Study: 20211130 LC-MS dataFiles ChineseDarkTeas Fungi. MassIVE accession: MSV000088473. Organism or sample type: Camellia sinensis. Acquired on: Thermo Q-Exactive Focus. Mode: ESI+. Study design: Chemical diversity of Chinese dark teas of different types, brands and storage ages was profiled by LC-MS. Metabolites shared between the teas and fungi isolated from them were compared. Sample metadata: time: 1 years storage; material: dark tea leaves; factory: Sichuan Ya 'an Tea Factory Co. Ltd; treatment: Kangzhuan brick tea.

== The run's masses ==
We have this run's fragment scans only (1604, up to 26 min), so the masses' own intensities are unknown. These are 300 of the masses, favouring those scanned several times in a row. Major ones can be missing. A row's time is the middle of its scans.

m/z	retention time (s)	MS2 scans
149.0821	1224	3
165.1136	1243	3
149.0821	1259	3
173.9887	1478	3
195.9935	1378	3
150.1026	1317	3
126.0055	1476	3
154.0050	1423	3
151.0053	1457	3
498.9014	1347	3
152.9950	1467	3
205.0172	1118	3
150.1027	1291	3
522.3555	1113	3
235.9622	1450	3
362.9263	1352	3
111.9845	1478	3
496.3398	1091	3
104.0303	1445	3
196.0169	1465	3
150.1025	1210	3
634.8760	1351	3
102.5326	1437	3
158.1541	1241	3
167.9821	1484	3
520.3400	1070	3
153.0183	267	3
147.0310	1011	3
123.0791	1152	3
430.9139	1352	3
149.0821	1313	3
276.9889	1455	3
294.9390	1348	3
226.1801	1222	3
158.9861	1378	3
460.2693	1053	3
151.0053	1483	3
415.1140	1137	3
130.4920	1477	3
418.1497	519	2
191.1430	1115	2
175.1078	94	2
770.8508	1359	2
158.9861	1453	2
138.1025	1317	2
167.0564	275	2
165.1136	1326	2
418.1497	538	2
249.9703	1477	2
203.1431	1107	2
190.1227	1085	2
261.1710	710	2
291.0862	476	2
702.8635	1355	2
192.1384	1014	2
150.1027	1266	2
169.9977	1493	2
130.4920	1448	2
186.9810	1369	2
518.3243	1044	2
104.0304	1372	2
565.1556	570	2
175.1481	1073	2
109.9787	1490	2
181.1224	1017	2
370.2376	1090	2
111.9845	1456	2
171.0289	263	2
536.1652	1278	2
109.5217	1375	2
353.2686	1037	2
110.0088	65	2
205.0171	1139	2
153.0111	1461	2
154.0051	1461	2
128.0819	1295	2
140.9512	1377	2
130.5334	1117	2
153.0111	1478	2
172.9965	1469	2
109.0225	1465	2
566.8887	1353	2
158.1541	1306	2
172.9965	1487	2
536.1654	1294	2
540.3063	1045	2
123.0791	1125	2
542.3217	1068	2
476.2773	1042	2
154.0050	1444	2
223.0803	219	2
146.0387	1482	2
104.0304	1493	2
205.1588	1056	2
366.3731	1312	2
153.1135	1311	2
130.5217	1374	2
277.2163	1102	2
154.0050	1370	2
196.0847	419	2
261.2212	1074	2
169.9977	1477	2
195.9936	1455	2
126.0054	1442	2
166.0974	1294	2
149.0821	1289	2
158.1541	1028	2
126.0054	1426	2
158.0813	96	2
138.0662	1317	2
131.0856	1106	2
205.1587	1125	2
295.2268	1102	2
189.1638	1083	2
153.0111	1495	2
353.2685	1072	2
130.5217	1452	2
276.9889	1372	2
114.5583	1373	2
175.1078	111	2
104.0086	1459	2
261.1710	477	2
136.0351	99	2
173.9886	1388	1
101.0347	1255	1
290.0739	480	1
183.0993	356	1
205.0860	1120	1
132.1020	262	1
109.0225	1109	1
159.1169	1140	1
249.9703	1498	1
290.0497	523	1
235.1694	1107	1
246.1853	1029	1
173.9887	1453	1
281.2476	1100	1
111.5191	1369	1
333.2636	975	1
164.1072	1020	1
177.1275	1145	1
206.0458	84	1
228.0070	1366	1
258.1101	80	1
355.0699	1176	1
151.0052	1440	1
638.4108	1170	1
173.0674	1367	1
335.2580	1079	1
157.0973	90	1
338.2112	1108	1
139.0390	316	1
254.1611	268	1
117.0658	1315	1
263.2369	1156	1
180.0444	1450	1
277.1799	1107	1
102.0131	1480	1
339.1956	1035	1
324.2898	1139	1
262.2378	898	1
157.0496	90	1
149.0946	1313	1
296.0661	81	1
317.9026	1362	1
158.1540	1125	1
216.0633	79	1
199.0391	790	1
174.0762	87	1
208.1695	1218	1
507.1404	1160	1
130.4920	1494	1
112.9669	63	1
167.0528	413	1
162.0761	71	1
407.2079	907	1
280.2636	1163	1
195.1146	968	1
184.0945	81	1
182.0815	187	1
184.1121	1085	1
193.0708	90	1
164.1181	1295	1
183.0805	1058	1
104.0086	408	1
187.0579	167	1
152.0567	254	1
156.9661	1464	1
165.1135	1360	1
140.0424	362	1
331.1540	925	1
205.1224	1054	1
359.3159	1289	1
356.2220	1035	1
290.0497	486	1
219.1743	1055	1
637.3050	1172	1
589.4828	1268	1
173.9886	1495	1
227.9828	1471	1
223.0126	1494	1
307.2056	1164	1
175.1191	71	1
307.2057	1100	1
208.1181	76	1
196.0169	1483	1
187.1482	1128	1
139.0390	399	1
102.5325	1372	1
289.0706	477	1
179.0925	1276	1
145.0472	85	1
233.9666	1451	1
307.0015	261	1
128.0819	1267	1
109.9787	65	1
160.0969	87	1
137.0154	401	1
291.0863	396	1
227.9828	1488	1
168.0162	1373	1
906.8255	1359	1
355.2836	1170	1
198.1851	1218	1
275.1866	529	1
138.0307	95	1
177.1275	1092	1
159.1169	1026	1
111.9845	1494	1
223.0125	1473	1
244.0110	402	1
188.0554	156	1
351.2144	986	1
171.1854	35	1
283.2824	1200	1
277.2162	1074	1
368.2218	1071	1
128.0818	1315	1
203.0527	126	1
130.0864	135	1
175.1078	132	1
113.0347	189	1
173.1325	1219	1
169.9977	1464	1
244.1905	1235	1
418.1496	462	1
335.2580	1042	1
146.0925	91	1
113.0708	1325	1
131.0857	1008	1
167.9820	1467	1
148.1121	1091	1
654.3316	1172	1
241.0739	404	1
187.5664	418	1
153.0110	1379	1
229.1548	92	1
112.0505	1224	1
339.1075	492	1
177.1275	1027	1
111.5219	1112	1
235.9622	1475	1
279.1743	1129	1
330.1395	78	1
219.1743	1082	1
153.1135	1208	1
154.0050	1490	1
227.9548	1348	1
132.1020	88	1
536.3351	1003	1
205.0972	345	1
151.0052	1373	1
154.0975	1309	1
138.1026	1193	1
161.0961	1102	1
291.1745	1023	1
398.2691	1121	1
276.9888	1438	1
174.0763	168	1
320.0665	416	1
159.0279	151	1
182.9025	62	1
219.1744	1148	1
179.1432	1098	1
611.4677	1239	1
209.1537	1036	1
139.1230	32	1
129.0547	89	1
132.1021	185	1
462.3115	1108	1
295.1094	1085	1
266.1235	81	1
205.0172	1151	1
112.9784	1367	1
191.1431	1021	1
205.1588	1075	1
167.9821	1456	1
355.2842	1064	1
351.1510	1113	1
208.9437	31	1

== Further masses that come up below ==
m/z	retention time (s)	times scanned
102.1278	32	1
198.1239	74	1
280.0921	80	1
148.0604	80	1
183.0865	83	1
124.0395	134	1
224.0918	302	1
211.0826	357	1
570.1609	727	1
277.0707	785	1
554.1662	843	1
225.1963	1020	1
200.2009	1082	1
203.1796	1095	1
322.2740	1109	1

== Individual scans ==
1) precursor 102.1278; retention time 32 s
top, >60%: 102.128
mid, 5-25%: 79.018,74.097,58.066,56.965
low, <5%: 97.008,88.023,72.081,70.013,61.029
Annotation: Likely Triethylamine, CCN(CC)CC (C6H15N, [M+H]+).
Fragment ions: 58.066 C3H8N+ (loss of C3H8) | 72.081 C4H10N+ (loss of C2H6) | 74.097 C4H12N+ (loss of C2H4) | 102.128 C6H16N+ precursor
Structure candidates for C6H15N [M+H]+, most likely first: Triethylamine, CCN(CC)CC, p=72% | something else, p=28%

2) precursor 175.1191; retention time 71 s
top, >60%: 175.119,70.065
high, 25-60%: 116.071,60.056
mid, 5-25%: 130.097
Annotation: [M+H]+ of C6H14N4O2; best candidate, uncertain: Arginine, NC(N)=NCCCC(N)C(=O)O.
Fragment ions: 70.065 C4H8N+ (loss of C2H7N3O2) | 116.071 C5H10NO2+ (loss of CH5N3) | 130.097 C5H12N3O+ (loss of CH3NO) | 175.119 C6H15N4O2+ precursor
Structure candidates for C6H14N4O2 [M+H]+, most likely first: Arginine, NC(N)=NCCCC(N)C(=O)O, p=68% | something else, p=32%

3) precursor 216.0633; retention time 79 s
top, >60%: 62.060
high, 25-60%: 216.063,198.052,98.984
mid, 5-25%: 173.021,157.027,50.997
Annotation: Likely glycerol-3-phosphoethanolamine, NCCOP(=O)(O)OCC(O)CO (C5H14NO6P, [M+H]+).
Fragment ions: 62.060 C2H8NO+ (loss of C3H7O5P) | 98.984 H4O4P+ (loss of C5H11NO2) | 157.027 C3H10O5P+ (loss of C2H5NO) | 173.021 C3H10O6P+ (loss of C2H5N) | 198.052 C5H13NO5P+ (loss of H2O) | 216.063 C5H15NO6P+ precursor
Structure candidates for C5H14NO6P [M+H]+, most likely first: glycerol-3-phosphoethanolamine, NCCOP(=O)(O)OCC(O)CO, p=87% | something else, p=13%

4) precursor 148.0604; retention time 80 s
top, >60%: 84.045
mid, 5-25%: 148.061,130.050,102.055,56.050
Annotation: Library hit: glutamic acid; C5H9NO4; [M+H]+; NC(CCC(=O)O)C(=O)O.
Fragment ions: 56.050 C3H6N+ (loss of C2H4O4) | 84.045 C4H6NO+ (loss of CH2O2 + H2O) | 102.055 C4H8NO2+ (loss of CH2O2) | 130.050 C5H8NO3+ (loss of H2O) | 148.061 C5H10NO4+ precursor

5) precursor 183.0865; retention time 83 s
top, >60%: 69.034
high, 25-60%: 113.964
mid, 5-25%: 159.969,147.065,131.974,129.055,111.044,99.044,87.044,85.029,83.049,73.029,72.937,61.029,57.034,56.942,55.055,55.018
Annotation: Formula C6H14O6, ion [M+H]+. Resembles Mannitol (OCC(O)C(O)C(O)C(O)CO) but not peak for peak; possibly an isomer. Regioisomers cannot be ruled out by MS2.
Fragment ions: 55.018 C3H3O+ | 55.055 C4H7+ | 57.034 C3H5O+ | 61.029 C2H5O2+ (loss of C4H10O4) | 69.034 C4H5O+ | 73.029 C3H5O2+ | 83.049 C5H7O+ | 85.029 C4H5O2+ | 87.044 C4H7O2+ | 99.044 C5H7O2+ | 111.044 C6H7O2+ | 129.055 C6H9O3+ (loss of 3 H2O) | 147.065 C6H11O4+ (loss of 2 H2O)

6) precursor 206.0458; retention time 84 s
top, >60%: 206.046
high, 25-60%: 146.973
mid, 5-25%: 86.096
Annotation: Likely choline sulfate, C[N+](C)(C)CCOS(=O)(=O)[O-] (C5H13NO4S, [M+Na]+). Class: Organic sulfuric acids and derivatives.
Fragment ions: 86.096 C5H12N+ (loss of HNaO4S) | 146.973 C2H4NaO4S+ (loss of C3H9N) | 206.046 C5H13NNaO4S+ precursor
Structure candidates for C5H13NO4S [M+Na]+, most likely first: choline sulfate, C[N+](C)(C)CCOS(=O)(=O)[O-], p=80% | something else, p=20%

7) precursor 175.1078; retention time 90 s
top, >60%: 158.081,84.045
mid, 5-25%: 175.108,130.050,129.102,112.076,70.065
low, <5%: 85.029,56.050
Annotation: Likely Theanine, CCNC(=O)CCC(N)C(=O)O (C7H14N2O3, [M+H]+).
Fragment ions: 56.050 C3H6N+ (loss of C4H9NO3) | 70.065 C4H8N+ (loss of C3H7NO3) | 84.045 C4H6NO+ (loss of C3H9NO2) | 85.029 C4H5O2+ (loss of C3H10N2O) | 112.076 C6H10NO+ (loss of CH5NO2) | 129.102 C6H13N2O+ (loss of CH2O2) | 130.050 C5H8NO3+ (loss of C2H7N) | 158.081 C7H12NO3+ (loss of NH3) | 175.108 C7H15N2O3+ precursor
Structure candidates for C7H14N2O3 [M+H]+, most likely first: Theanine, CCNC(=O)CCC(N)C(=O)O, p=88% | something else, p=12%

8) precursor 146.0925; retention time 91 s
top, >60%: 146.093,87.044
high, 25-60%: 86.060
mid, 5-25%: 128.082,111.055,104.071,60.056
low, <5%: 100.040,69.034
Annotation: [M+H]+ of 4-guanidinobutanoic acid (C5H11N3O2); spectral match. C(=N)(N)NCCCC(=O)O.
Fragment ions: 69.034 C4H5O+ (loss of CH7N3O) | 86.060 C4H8NO+ (loss of CH4N2O) | 87.044 C4H7O2+ (piece *CCCC(=O)O) | 104.071 C4H10NO2+ (loss of CH2N2) | 111.055 C5H7N2O+ (loss of H2O + NH3) | 128.082 C5H10N3O+ (loss of H2O) | 146.093 C5H12N3O2+ precursor

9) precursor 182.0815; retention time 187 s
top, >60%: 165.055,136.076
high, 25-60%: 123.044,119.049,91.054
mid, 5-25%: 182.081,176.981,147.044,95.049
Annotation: C9H11NO3, seen as [M+H]+. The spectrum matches Tyrosine, OC(=O)C(N)Cc1ccc(O)cc1 (MSI level 2). Stereochemistry is not determined.
Fragment ions: 91.054 C7H7+ (loss of C2H5NO3) | 95.049 C6H7O+ (loss of C3H5NO2) | 119.049 C8H7O+ (loss of CH5NO2) | 123.044 C7H7O2+ (loss of C2H5NO) | 136.076 C8H10NO+ (loss of CH2O2) | 147.044 C9H7O2+ (loss of H2O + NH3) | 165.055 C9H9O3+ (loss of NH3) | 182.081 C9H12NO3+ precursor

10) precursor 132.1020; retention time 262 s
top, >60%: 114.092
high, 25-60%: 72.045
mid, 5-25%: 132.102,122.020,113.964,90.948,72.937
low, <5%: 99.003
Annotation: Tentatively 4-hydroxy-N,N-dimethylbutanamide, CN(C)C(=O)CCCO or a related isomer (C6H13NO2, [M+H]+).
Fragment ions: 72.045 C3H6NO+ (loss of C3H8O) | 114.092 C6H12NO+ (loss of H2O) | 132.102 C6H14NO2+ precursor

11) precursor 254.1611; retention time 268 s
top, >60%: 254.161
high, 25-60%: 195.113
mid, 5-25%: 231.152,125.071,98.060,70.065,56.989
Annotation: Tentatively Verpacamide A, NC(N)=NCCCC1NC(=O)C2CCCN2C1=O or a related isomer (C11H19N5O2, [M+H]+). Class: Carboxylic acids and derivatives.
Fragment ions: 70.065 C4H8N+ (loss of C7H12N4O2) | 98.060 C5H8NO+ (loss of C6H12N4O) | 125.071 C6H9N2O+ (loss of C5H11N3O) | 195.113 C10H15N2O2+ (loss of CH5N3) | 254.161 C11H20N5O2+ precursor

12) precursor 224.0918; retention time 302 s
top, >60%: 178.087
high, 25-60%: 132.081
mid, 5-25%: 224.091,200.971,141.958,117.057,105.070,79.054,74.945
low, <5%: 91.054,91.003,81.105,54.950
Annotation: [M+H]+ of C11H13NO4; best candidate, uncertain: 2-(carboxymethylamino)-3-phenylpropanoic acid, O=C(O)CNC(Cc1ccccc1)C(=O)O. Class: Carboxylic acids and derivatives.
Fragment ions: 79.054 C6H7+ (loss of C5H7NO4) | 91.003 C2H3O4+ (loss of C9H11N) | 91.054 C7H7+ (loss of C4H7NO4) | 105.070 C8H9+ (loss of C3H5NO4) | 132.081 C9H10N+ (loss of C2H4O4) | 178.087 C10H12NO2+ (loss of CH2O2) | 224.091 C11H14NO4+ precursor
Structure candidates for C11H13NO4 [M+H]+, most likely first: 2-(carboxymethylamino)-3-phenylpropanoic acid, O=C(O)CNC(Cc1ccccc1)C(=O)O, p=51% | something else, p=49%

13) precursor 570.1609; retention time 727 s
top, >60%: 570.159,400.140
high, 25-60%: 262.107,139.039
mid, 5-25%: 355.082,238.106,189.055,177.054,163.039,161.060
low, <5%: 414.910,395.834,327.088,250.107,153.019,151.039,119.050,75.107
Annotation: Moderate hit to Purines V-VIII gallate, C1(=O)CCC(c2c(O)cc(O)c3c2OC(c2cc(O)c(O)c(O)c2)C(OC(=O)c2cc(O)c(O)c(O)c2)C3)N1CC; C28H27NO12 as [M+H]+. The formula is firmer than the structure.
Fragment ions: 139.039 C7H7O3+ | 151.039 C8H7O3+ | 153.019 C7H5O4+ | 161.060 C10H9O2+ | 163.039 C9H7O3+ | 177.054 C10H9O3+ | 189.055 C11H9O3+ | 250.107 C13H16NO4+ | 262.107 C14H16NO4+ | 327.088 C18H15O6+ | 355.082 C19H15O7+ | 400.140 C21H22NO7+ (loss of C7H6O5) | 570.159 C28H28NO12+ precursor

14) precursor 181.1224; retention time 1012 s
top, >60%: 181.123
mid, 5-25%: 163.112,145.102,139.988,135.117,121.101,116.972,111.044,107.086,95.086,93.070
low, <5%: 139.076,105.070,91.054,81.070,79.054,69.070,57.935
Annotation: [M+H]+, C11H16O2, CC1(C)CCCC2(C)OC(=O)C=C12, Dihydroactinidiolide [level 2] Regioisomers cannot be ruled out by MS2.
Fragment ions: 69.070 C5H9+ (loss of C6H8O2) | 79.054 C6H7+ (loss of C5H10O2) | 81.070 C6H9+ (loss of C5H8O2) | 91.054 C7H7+ (loss of C4H10O2) | 93.070 C7H9+ (loss of C4H8O2) | 95.086 C7H11+ (loss of C4H6O2) | 105.070 C8H9+ (loss of C3H8O2) | 107.086 C8H11+ (loss of C3H6O2) | 121.101 C9H13+ (loss of C2H4O2) | 135.117 C10H15+ (loss of CH2O2) | 139.076 C8H11O2+ (loss of C3H6) | 145.102 C11H13+ (loss of 2 H2O) | 163.112 C11H15O+ (loss of H2O) | 181.123 C11H17O2+ precursor

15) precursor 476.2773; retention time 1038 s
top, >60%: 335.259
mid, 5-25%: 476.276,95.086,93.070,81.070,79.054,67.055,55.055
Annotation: [M+H]+ of LPE 18:3, C23H42NO7P (rule-based lipid annotation).
Fragment ions: 55.055 C4H7+ | 67.055 C5H7+ | 79.054 C6H7+ | 81.070 C6H9+ | 93.070 C7H9+ | 95.086 C7H11+ | 335.259 C21H35O3+ (loss of C2H8NO4P) | 476.276 C23H43NO7P+ precursor

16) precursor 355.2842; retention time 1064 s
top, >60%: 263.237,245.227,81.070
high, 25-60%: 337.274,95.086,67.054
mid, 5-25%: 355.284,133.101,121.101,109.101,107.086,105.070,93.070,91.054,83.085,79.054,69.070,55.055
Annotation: Level 3: C21H38O4 | [M+H]+ | MG 18:2 or isomer.
Fragment ions: 79.054 C6H7+ | 81.070 C6H9+ | 83.085 C6H11+ | 91.054 C7H7+ | 93.070 C7H9+ | 95.086 C7H11+ | 105.070 C8H9+ | 107.086 C8H11+ | 109.101 C8H13+ | 121.101 C9H13+ | 133.101 C10H13+ | 245.227 C18H29+ | 263.237 C18H31O+ (loss of C3H8O3) | 337.274 C21H37O3+ (loss of H2O) | 355.284 C21H39O4+ precursor

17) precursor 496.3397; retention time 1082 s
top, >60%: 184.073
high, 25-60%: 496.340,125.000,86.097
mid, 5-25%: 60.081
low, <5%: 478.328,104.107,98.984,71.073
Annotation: Lipid: LPC 16:0 (C24H50NO7P, [M+H]+).
Fragment ions: 60.081 C3H10N+ | 86.097 C5H12N+ | 98.984 H4O4P+ | 104.107 C5H14NO+ | 125.000 C2H6O4P+ | 184.073 C5H15NO4P+ | 496.340 C24H51NO7P+ precursor

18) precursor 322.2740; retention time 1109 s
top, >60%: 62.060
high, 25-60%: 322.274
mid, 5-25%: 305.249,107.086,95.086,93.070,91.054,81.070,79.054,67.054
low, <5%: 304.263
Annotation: Tentatively the lipid NAE 18:3 (C20H35NO2, [M+H]+).
Fragment ions: 62.060 C2H8NO+ | 67.054 C5H7+ | 79.054 C6H7+ | 81.070 C6H9+ | 91.054 C7H7+ | 93.070 C7H9+ | 95.086 C7H11+ | 107.086 C8H11+ | 304.263 C20H34NO+ (loss of H2O) | 322.274 C20H36NO2+ precursor

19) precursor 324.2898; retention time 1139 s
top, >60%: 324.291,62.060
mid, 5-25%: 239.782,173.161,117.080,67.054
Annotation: [M+H]+ of NAE 18:2, C20H37NO2 (rule-based lipid annotation). The chain is known only by its carbons and double bonds.
Fragment ions: 62.060 C2H8NO+ | 67.054 C5H7+ | 324.291 C20H38NO2+ precursor

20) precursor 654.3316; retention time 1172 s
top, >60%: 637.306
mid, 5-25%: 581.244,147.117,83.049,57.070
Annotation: [M+NH4]+ of C33H50O8P2; best candidate, uncertain: CC(C)(C)c1ccc(OP2(=O)OCC3(CO2)COP(=O)(Oc2ccc(C(C)(C)C)cc2C(C)(C)C)OC3)c(C(C)(C)C)c1.
Fragment ions: 57.070 C4H9+ | 83.049 C5H7O+ | 147.117 C11H15+ | 581.244 C29H43O8P2+ (loss of C4H11N) | 637.306 C33H51O8P2+ (loss of NH3)
Structure candidates for C33H50O8P2 [M+NH4]+, most likely first: CC(C)(C)c1ccc(OP2(=O)OCC3(CO2)COP(=O)(Oc2ccc(C(C)(C)C)cc2C(C)(C)C)OC3)c(C(C)(C)C)c1, p=60% | something else, p=40%

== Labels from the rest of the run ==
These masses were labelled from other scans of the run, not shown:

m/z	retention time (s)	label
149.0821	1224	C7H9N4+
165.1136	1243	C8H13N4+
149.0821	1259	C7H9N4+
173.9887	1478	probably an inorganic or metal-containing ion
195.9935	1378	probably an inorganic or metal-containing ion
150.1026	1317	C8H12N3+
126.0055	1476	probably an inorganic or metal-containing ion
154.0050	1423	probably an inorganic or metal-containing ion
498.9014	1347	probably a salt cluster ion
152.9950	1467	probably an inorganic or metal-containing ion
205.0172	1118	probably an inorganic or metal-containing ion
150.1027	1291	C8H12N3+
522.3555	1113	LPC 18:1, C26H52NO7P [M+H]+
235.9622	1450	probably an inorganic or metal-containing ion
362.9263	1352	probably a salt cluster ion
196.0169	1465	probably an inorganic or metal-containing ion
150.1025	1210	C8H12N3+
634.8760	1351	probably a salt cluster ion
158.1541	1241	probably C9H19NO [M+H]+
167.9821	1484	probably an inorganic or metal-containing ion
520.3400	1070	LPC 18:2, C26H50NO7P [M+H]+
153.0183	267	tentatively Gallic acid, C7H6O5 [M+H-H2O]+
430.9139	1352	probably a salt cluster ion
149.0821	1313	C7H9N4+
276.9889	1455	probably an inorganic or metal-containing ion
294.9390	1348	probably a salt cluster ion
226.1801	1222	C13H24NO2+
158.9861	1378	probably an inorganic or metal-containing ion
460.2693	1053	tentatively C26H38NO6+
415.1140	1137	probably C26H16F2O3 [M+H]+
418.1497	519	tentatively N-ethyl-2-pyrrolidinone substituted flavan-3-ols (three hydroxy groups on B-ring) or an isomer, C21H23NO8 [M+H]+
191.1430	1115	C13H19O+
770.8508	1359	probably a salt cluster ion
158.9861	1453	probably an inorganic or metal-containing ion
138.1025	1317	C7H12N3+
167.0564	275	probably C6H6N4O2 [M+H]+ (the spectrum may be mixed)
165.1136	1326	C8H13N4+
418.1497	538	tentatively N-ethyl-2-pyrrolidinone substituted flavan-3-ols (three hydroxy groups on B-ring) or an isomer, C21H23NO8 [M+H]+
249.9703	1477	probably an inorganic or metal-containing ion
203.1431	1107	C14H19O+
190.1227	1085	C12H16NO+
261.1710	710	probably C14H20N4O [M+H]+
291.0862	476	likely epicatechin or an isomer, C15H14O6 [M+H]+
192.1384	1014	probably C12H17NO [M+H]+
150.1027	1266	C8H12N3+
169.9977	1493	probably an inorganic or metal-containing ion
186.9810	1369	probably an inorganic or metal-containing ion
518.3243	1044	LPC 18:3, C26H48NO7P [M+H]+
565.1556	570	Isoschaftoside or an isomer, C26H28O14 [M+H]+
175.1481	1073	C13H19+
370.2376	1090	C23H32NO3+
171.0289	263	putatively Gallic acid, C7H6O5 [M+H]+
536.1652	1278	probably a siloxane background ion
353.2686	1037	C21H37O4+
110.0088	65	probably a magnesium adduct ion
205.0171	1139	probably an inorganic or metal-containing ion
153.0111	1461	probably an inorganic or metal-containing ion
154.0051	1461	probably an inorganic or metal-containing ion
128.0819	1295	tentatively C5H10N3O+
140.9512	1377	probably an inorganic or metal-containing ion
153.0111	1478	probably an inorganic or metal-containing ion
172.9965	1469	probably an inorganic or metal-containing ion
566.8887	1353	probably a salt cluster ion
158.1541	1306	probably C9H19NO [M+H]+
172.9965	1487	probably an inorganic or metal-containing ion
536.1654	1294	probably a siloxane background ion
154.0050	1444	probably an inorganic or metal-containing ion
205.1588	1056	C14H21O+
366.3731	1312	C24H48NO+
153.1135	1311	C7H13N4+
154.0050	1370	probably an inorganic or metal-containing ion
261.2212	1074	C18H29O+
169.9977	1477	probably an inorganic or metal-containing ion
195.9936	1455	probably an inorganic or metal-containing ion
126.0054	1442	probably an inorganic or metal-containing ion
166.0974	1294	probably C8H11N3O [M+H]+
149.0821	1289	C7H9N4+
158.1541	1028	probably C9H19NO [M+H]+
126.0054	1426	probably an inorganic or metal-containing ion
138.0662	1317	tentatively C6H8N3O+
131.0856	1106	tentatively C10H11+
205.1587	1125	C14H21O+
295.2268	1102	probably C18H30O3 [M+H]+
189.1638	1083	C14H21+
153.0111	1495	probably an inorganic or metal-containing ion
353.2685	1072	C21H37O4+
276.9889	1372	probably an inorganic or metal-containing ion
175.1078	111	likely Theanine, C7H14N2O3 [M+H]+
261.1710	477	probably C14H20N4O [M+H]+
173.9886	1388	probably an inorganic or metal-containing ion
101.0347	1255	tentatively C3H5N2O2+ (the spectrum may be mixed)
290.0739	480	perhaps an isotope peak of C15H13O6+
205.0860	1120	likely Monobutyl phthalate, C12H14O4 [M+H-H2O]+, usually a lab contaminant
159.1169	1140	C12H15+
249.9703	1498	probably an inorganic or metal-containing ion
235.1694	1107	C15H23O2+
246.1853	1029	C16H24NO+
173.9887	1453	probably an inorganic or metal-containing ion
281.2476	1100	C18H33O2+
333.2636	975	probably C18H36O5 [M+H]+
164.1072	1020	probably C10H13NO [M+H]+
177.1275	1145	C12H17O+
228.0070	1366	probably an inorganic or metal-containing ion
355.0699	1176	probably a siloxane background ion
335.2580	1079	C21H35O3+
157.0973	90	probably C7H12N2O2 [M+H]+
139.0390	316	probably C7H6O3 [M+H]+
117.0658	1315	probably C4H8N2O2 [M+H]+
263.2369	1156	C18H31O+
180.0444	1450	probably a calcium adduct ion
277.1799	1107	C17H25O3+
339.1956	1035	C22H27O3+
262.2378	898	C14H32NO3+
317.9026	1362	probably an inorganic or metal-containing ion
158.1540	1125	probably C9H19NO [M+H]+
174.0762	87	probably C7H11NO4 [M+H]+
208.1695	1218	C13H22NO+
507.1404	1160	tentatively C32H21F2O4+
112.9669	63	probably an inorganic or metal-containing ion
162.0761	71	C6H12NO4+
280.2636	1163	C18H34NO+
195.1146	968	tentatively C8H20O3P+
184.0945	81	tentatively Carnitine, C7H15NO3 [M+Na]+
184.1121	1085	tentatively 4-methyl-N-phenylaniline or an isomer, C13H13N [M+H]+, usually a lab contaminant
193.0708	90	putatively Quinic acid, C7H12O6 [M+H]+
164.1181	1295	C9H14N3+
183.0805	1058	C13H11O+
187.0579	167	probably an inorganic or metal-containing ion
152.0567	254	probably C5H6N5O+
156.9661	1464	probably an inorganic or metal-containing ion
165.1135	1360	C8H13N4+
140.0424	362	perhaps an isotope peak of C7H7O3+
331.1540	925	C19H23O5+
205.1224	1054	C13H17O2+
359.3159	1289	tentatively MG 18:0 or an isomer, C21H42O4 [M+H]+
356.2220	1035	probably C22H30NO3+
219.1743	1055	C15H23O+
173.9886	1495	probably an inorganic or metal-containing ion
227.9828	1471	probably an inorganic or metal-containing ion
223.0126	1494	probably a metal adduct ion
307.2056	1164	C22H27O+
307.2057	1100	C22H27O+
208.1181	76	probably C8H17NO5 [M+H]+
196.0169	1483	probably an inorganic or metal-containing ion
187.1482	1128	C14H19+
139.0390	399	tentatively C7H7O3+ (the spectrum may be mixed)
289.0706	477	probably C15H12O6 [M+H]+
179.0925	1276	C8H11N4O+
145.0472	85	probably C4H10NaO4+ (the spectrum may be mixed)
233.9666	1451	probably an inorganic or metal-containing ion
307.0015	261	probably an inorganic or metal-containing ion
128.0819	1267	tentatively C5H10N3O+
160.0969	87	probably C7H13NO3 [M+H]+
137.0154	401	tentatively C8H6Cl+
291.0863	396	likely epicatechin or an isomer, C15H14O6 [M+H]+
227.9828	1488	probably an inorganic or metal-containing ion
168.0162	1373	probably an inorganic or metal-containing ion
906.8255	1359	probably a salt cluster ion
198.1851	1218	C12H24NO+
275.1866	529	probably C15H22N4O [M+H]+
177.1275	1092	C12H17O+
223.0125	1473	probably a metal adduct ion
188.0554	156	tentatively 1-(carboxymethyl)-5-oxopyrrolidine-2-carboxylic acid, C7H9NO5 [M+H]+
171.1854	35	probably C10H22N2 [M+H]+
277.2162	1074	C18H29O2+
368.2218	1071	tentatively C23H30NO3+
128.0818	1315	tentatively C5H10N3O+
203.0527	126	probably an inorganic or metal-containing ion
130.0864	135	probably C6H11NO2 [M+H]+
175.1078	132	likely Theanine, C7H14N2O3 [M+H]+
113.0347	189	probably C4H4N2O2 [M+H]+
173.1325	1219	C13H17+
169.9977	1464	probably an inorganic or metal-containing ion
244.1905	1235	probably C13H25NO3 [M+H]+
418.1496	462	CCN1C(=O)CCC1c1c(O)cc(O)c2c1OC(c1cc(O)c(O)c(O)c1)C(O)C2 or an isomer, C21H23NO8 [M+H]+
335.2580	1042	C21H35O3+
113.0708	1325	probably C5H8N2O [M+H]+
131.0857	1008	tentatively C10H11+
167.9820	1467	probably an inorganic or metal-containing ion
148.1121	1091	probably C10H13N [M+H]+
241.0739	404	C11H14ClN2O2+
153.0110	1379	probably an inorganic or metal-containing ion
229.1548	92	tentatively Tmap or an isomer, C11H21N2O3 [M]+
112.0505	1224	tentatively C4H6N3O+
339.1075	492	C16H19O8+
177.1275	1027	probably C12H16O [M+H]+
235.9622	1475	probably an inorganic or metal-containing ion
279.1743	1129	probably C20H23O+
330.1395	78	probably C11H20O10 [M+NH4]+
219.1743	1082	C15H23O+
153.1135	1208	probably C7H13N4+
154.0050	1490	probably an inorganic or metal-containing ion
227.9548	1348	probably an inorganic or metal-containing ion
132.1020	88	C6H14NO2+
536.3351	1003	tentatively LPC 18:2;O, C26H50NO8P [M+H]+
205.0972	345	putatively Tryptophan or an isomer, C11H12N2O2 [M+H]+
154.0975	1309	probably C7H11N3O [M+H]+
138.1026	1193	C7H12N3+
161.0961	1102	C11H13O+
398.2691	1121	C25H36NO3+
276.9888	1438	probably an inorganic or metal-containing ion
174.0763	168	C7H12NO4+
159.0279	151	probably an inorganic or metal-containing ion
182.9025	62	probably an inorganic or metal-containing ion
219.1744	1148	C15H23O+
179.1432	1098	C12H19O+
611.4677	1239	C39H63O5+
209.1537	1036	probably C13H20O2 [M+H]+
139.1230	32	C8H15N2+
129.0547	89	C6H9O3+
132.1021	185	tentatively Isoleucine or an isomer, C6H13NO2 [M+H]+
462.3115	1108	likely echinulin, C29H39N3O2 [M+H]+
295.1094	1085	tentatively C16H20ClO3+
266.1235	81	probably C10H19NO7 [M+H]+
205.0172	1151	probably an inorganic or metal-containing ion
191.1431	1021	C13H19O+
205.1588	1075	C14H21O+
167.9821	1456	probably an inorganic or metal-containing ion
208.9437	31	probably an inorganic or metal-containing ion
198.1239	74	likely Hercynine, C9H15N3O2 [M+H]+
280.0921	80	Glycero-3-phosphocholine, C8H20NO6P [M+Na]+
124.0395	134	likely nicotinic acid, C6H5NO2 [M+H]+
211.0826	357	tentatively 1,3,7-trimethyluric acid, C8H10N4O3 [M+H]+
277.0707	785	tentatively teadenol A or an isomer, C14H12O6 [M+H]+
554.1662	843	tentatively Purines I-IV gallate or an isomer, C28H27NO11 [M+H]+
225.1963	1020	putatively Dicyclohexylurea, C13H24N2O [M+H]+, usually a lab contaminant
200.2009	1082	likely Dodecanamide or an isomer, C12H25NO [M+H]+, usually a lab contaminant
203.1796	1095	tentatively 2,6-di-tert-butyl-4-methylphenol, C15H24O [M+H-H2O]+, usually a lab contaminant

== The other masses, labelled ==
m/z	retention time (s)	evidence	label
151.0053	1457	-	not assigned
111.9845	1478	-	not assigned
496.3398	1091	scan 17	LPC 16:0, C24H50NO7P [M+H]+
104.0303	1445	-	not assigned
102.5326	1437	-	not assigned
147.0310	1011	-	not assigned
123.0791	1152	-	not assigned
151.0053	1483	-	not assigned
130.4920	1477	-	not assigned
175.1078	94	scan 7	likely Theanine, C7H14N2O3 [M+H]+
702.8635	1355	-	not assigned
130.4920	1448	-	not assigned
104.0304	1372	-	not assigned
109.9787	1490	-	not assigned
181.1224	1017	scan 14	putatively Dihydroactinidiolide, C11H16O2 [M+H]+
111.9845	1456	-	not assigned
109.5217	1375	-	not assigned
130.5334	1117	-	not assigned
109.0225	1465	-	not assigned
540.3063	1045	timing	probably [M+Na]+ of the molecule that gives 518.3243 (LPC 18:3)
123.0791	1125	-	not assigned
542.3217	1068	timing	probably [M+Na]+ of the molecule that gives 520.3400 (LPC 18:2)
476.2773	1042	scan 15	LPE 18:3, C23H42NO7P [M+H]+
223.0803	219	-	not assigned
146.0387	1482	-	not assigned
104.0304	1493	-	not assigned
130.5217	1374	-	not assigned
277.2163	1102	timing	probably [M+H-H2O]+ of the molecule that gives 295.2268 (C18H30O3)
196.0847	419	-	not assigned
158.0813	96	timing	probably [M+H-NH3]+ of the molecule that gives 175.1078 (likely Theanine)
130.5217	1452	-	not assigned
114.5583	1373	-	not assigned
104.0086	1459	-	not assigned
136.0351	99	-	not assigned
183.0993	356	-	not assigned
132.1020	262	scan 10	tentatively 4-hydroxy-N,N-dimethylbutanamide or an isomer, C6H13NO2 [M+H]+
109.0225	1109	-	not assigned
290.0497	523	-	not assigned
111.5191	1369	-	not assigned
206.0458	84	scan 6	likely choline sulfate, C5H13NO4S [M+Na]+
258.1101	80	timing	probably [M+H]+ of the molecule that gives 280.0921 (Glycero-3-phosphocholine)
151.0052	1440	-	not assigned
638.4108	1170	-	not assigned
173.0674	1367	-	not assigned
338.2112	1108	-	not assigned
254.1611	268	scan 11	tentatively Verpacamide A or an isomer, C11H19N5O2 [M+H]+
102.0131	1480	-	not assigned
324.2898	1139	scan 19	NAE 18:2, C20H37NO2 [M+H]+
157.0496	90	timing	probably [M+H-2H2O]+ of the molecule that gives 193.0708 (putatively Quinic acid)
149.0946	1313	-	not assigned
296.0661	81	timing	probably [M+K]+ of the molecule that gives 280.0921 (Glycero-3-phosphocholine)
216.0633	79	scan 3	likely glycerol-3-phosphoethanolamine, C5H14NO6P [M+H]+
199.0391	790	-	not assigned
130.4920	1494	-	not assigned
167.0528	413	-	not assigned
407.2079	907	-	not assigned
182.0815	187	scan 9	putatively Tyrosine, C9H11NO3 [M+H]+
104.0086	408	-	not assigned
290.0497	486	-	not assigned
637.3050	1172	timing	probably [M+H]+ of the molecule that gives 654.3316 (C33H50O8P2), usually a lab contaminant
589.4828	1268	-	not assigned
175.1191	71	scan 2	tentatively Arginine, C6H14N4O2 [M+H]+
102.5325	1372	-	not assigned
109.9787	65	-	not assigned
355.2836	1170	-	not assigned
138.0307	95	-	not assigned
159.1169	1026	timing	probably [M+H-H2O]+ of the molecule that gives 177.1275 (C12H16O)
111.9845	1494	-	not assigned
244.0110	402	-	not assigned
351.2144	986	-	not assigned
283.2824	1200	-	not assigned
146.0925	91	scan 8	putatively 4-guanidinobutanoic acid, C5H11N3O2 [M+H]+
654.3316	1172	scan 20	tentatively CC(C)(C)c1ccc(OP2(=O)OCC3(CO2)COP(=O)(Oc2ccc(C(C)(C)C)cc2C(C)(C)C)OC3)c(C(C)(C)C)c1, C33H50O8P2 [M+NH4]+, usually a lab contaminant
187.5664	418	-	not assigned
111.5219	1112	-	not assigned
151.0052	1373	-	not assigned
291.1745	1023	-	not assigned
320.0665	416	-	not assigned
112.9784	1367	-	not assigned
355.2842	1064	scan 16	tentatively MG 18:2 or an isomer, C21H38O4 [M+H]+
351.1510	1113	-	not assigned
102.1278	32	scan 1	likely Triethylamine, C6H15N [M+H]+, usually a lab contaminant
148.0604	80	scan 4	putatively glutamic acid, C5H9NO4 [M+H]+
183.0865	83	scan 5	tentatively Mannitol or an isomer, C6H14O6 [M+H]+
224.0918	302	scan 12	tentatively 2-(carboxymethylamino)-3-phenylpropanoic acid, C11H13NO4 [M+H]+
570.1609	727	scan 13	tentatively Purines V-VIII gallate or an isomer, C28H27NO12 [M+H]+
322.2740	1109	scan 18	tentatively NAE 18:3, C20H35NO2 [M+H]+

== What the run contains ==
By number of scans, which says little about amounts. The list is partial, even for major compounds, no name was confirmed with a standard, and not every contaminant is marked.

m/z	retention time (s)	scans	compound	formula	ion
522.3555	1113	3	LPC 18:1	C26H52NO7P	[M+H]+
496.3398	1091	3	LPC 16:0	C24H50NO7P	[M+H]+
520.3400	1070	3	LPC 18:2	C26H50NO7P	[M+H]+
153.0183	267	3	tentatively Gallic acid	C7H6O5	[M+H-H2O]+
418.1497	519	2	tentatively N-ethyl-2-pyrrolidinone substituted flavan-3-ols (three hydroxy groups on B-ring) or an isomer	C21H23NO8	[M+H]+
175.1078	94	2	likely Theanine	C7H14N2O3	[M+H]+
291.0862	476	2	likely epicatechin or an isomer	C15H14O6	[M+H]+
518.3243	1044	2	LPC 18:3	C26H48NO7P	[M+H]+
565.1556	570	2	Isoschaftoside or an isomer	C26H28O14	[M+H]+
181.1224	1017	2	putatively Dihydroactinidiolide	C11H16O2	[M+H]+
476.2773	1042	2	LPE 18:3	C23H42NO7P	[M+H]+
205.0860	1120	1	likely Monobutyl phthalate, usually a lab contaminant	C12H14O4	[M+H-H2O]+
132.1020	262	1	tentatively 4-hydroxy-N,N-dimethylbutanamide or an isomer	C6H13NO2	[M+H]+
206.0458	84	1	likely choline sulfate	C5H13NO4S	[M+Na]+
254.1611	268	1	tentatively Verpacamide A or an isomer	C11H19N5O2	[M+H]+
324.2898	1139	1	NAE 18:2	C20H37NO2	[M+H]+
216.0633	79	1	likely glycerol-3-phosphoethanolamine	C5H14NO6P	[M+H]+
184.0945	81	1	tentatively Carnitine	C7H15NO3	[M+Na]+
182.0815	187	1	putatively Tyrosine	C9H11NO3	[M+H]+
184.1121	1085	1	tentatively 4-methyl-N-phenylaniline or an isomer, usually a lab contaminant	C13H13N	[M+H]+
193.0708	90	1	putatively Quinic acid	C7H12O6	[M+H]+
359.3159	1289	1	tentatively MG 18:0 or an isomer	C21H42O4	[M+H]+
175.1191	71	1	tentatively Arginine	C6H14N4O2	[M+H]+
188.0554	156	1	tentatively 1-(carboxymethyl)-5-oxopyrrolidine-2-carboxylic acid	C7H9NO5	[M+H]+
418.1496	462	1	CCN1C(=O)CCC1c1c(O)cc(O)c2c1OC(c1cc(O)c(O)c(O)c1)C(O)C2 or an isomer	C21H23NO8	[M+H]+
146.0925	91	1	putatively 4-guanidinobutanoic acid	C5H11N3O2	[M+H]+
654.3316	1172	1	tentatively CC(C)(C)c1ccc(OP2(=O)OCC3(CO2)COP(=O)(Oc2ccc(C(C)(C)C)cc2C(C)(C)C)OC3)c(C(C)(C)C)c1, usually a lab contaminant	C33H50O8P2	[M+NH4]+
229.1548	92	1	tentatively Tmap or an isomer	C11H21N2O3	[M]+
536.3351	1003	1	tentatively LPC 18:2;O	C26H50NO8P	[M+H]+
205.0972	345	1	putatively Tryptophan or an isomer	C11H12N2O2	[M+H]+
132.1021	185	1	tentatively Isoleucine or an isomer	C6H13NO2	[M+H]+
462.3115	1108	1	likely echinulin	C29H39N3O2	[M+H]+
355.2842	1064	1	tentatively MG 18:2 or an isomer	C21H38O4	[M+H]+
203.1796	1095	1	tentatively 2,6-di-tert-butyl-4-methylphenol, usually a lab contaminant	C15H24O	[M+H-H2O]+
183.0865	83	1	tentatively Mannitol or an isomer	C6H14O6	[M+H]+
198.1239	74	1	likely Hercynine	C9H15N3O2	[M+H]+
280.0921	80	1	Glycero-3-phosphocholine	C8H20NO6P	[M+Na]+
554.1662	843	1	tentatively Purines I-IV gallate or an isomer	C28H27NO11	[M+H]+
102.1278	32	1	likely Triethylamine, usually a lab contaminant	C6H15N	[M+H]+
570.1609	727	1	tentatively Purines V-VIII gallate or an isomer	C28H27NO12	[M+H]+
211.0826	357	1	tentatively 1,3,7-trimethyluric acid	C8H10N4O3	[M+H]+
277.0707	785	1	tentatively teadenol A or an isomer	C14H12O6	[M+H]+
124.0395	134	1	likely nicotinic acid	C6H5NO2	[M+H]+
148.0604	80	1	putatively glutamic acid	C5H9NO4	[M+H]+
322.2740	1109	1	tentatively NAE 18:3	C20H35NO2	[M+H]+
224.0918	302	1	tentatively 2-(carboxymethylamino)-3-phenylpropanoic acid	C11H13NO4	[M+H]+
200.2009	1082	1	likely Dodecanamide or an isomer, usually a lab contaminant	C12H25NO	[M+H]+
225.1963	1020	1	putatively Dicyclohexylurea, usually a lab contaminant	C13H24N2O	[M+H]+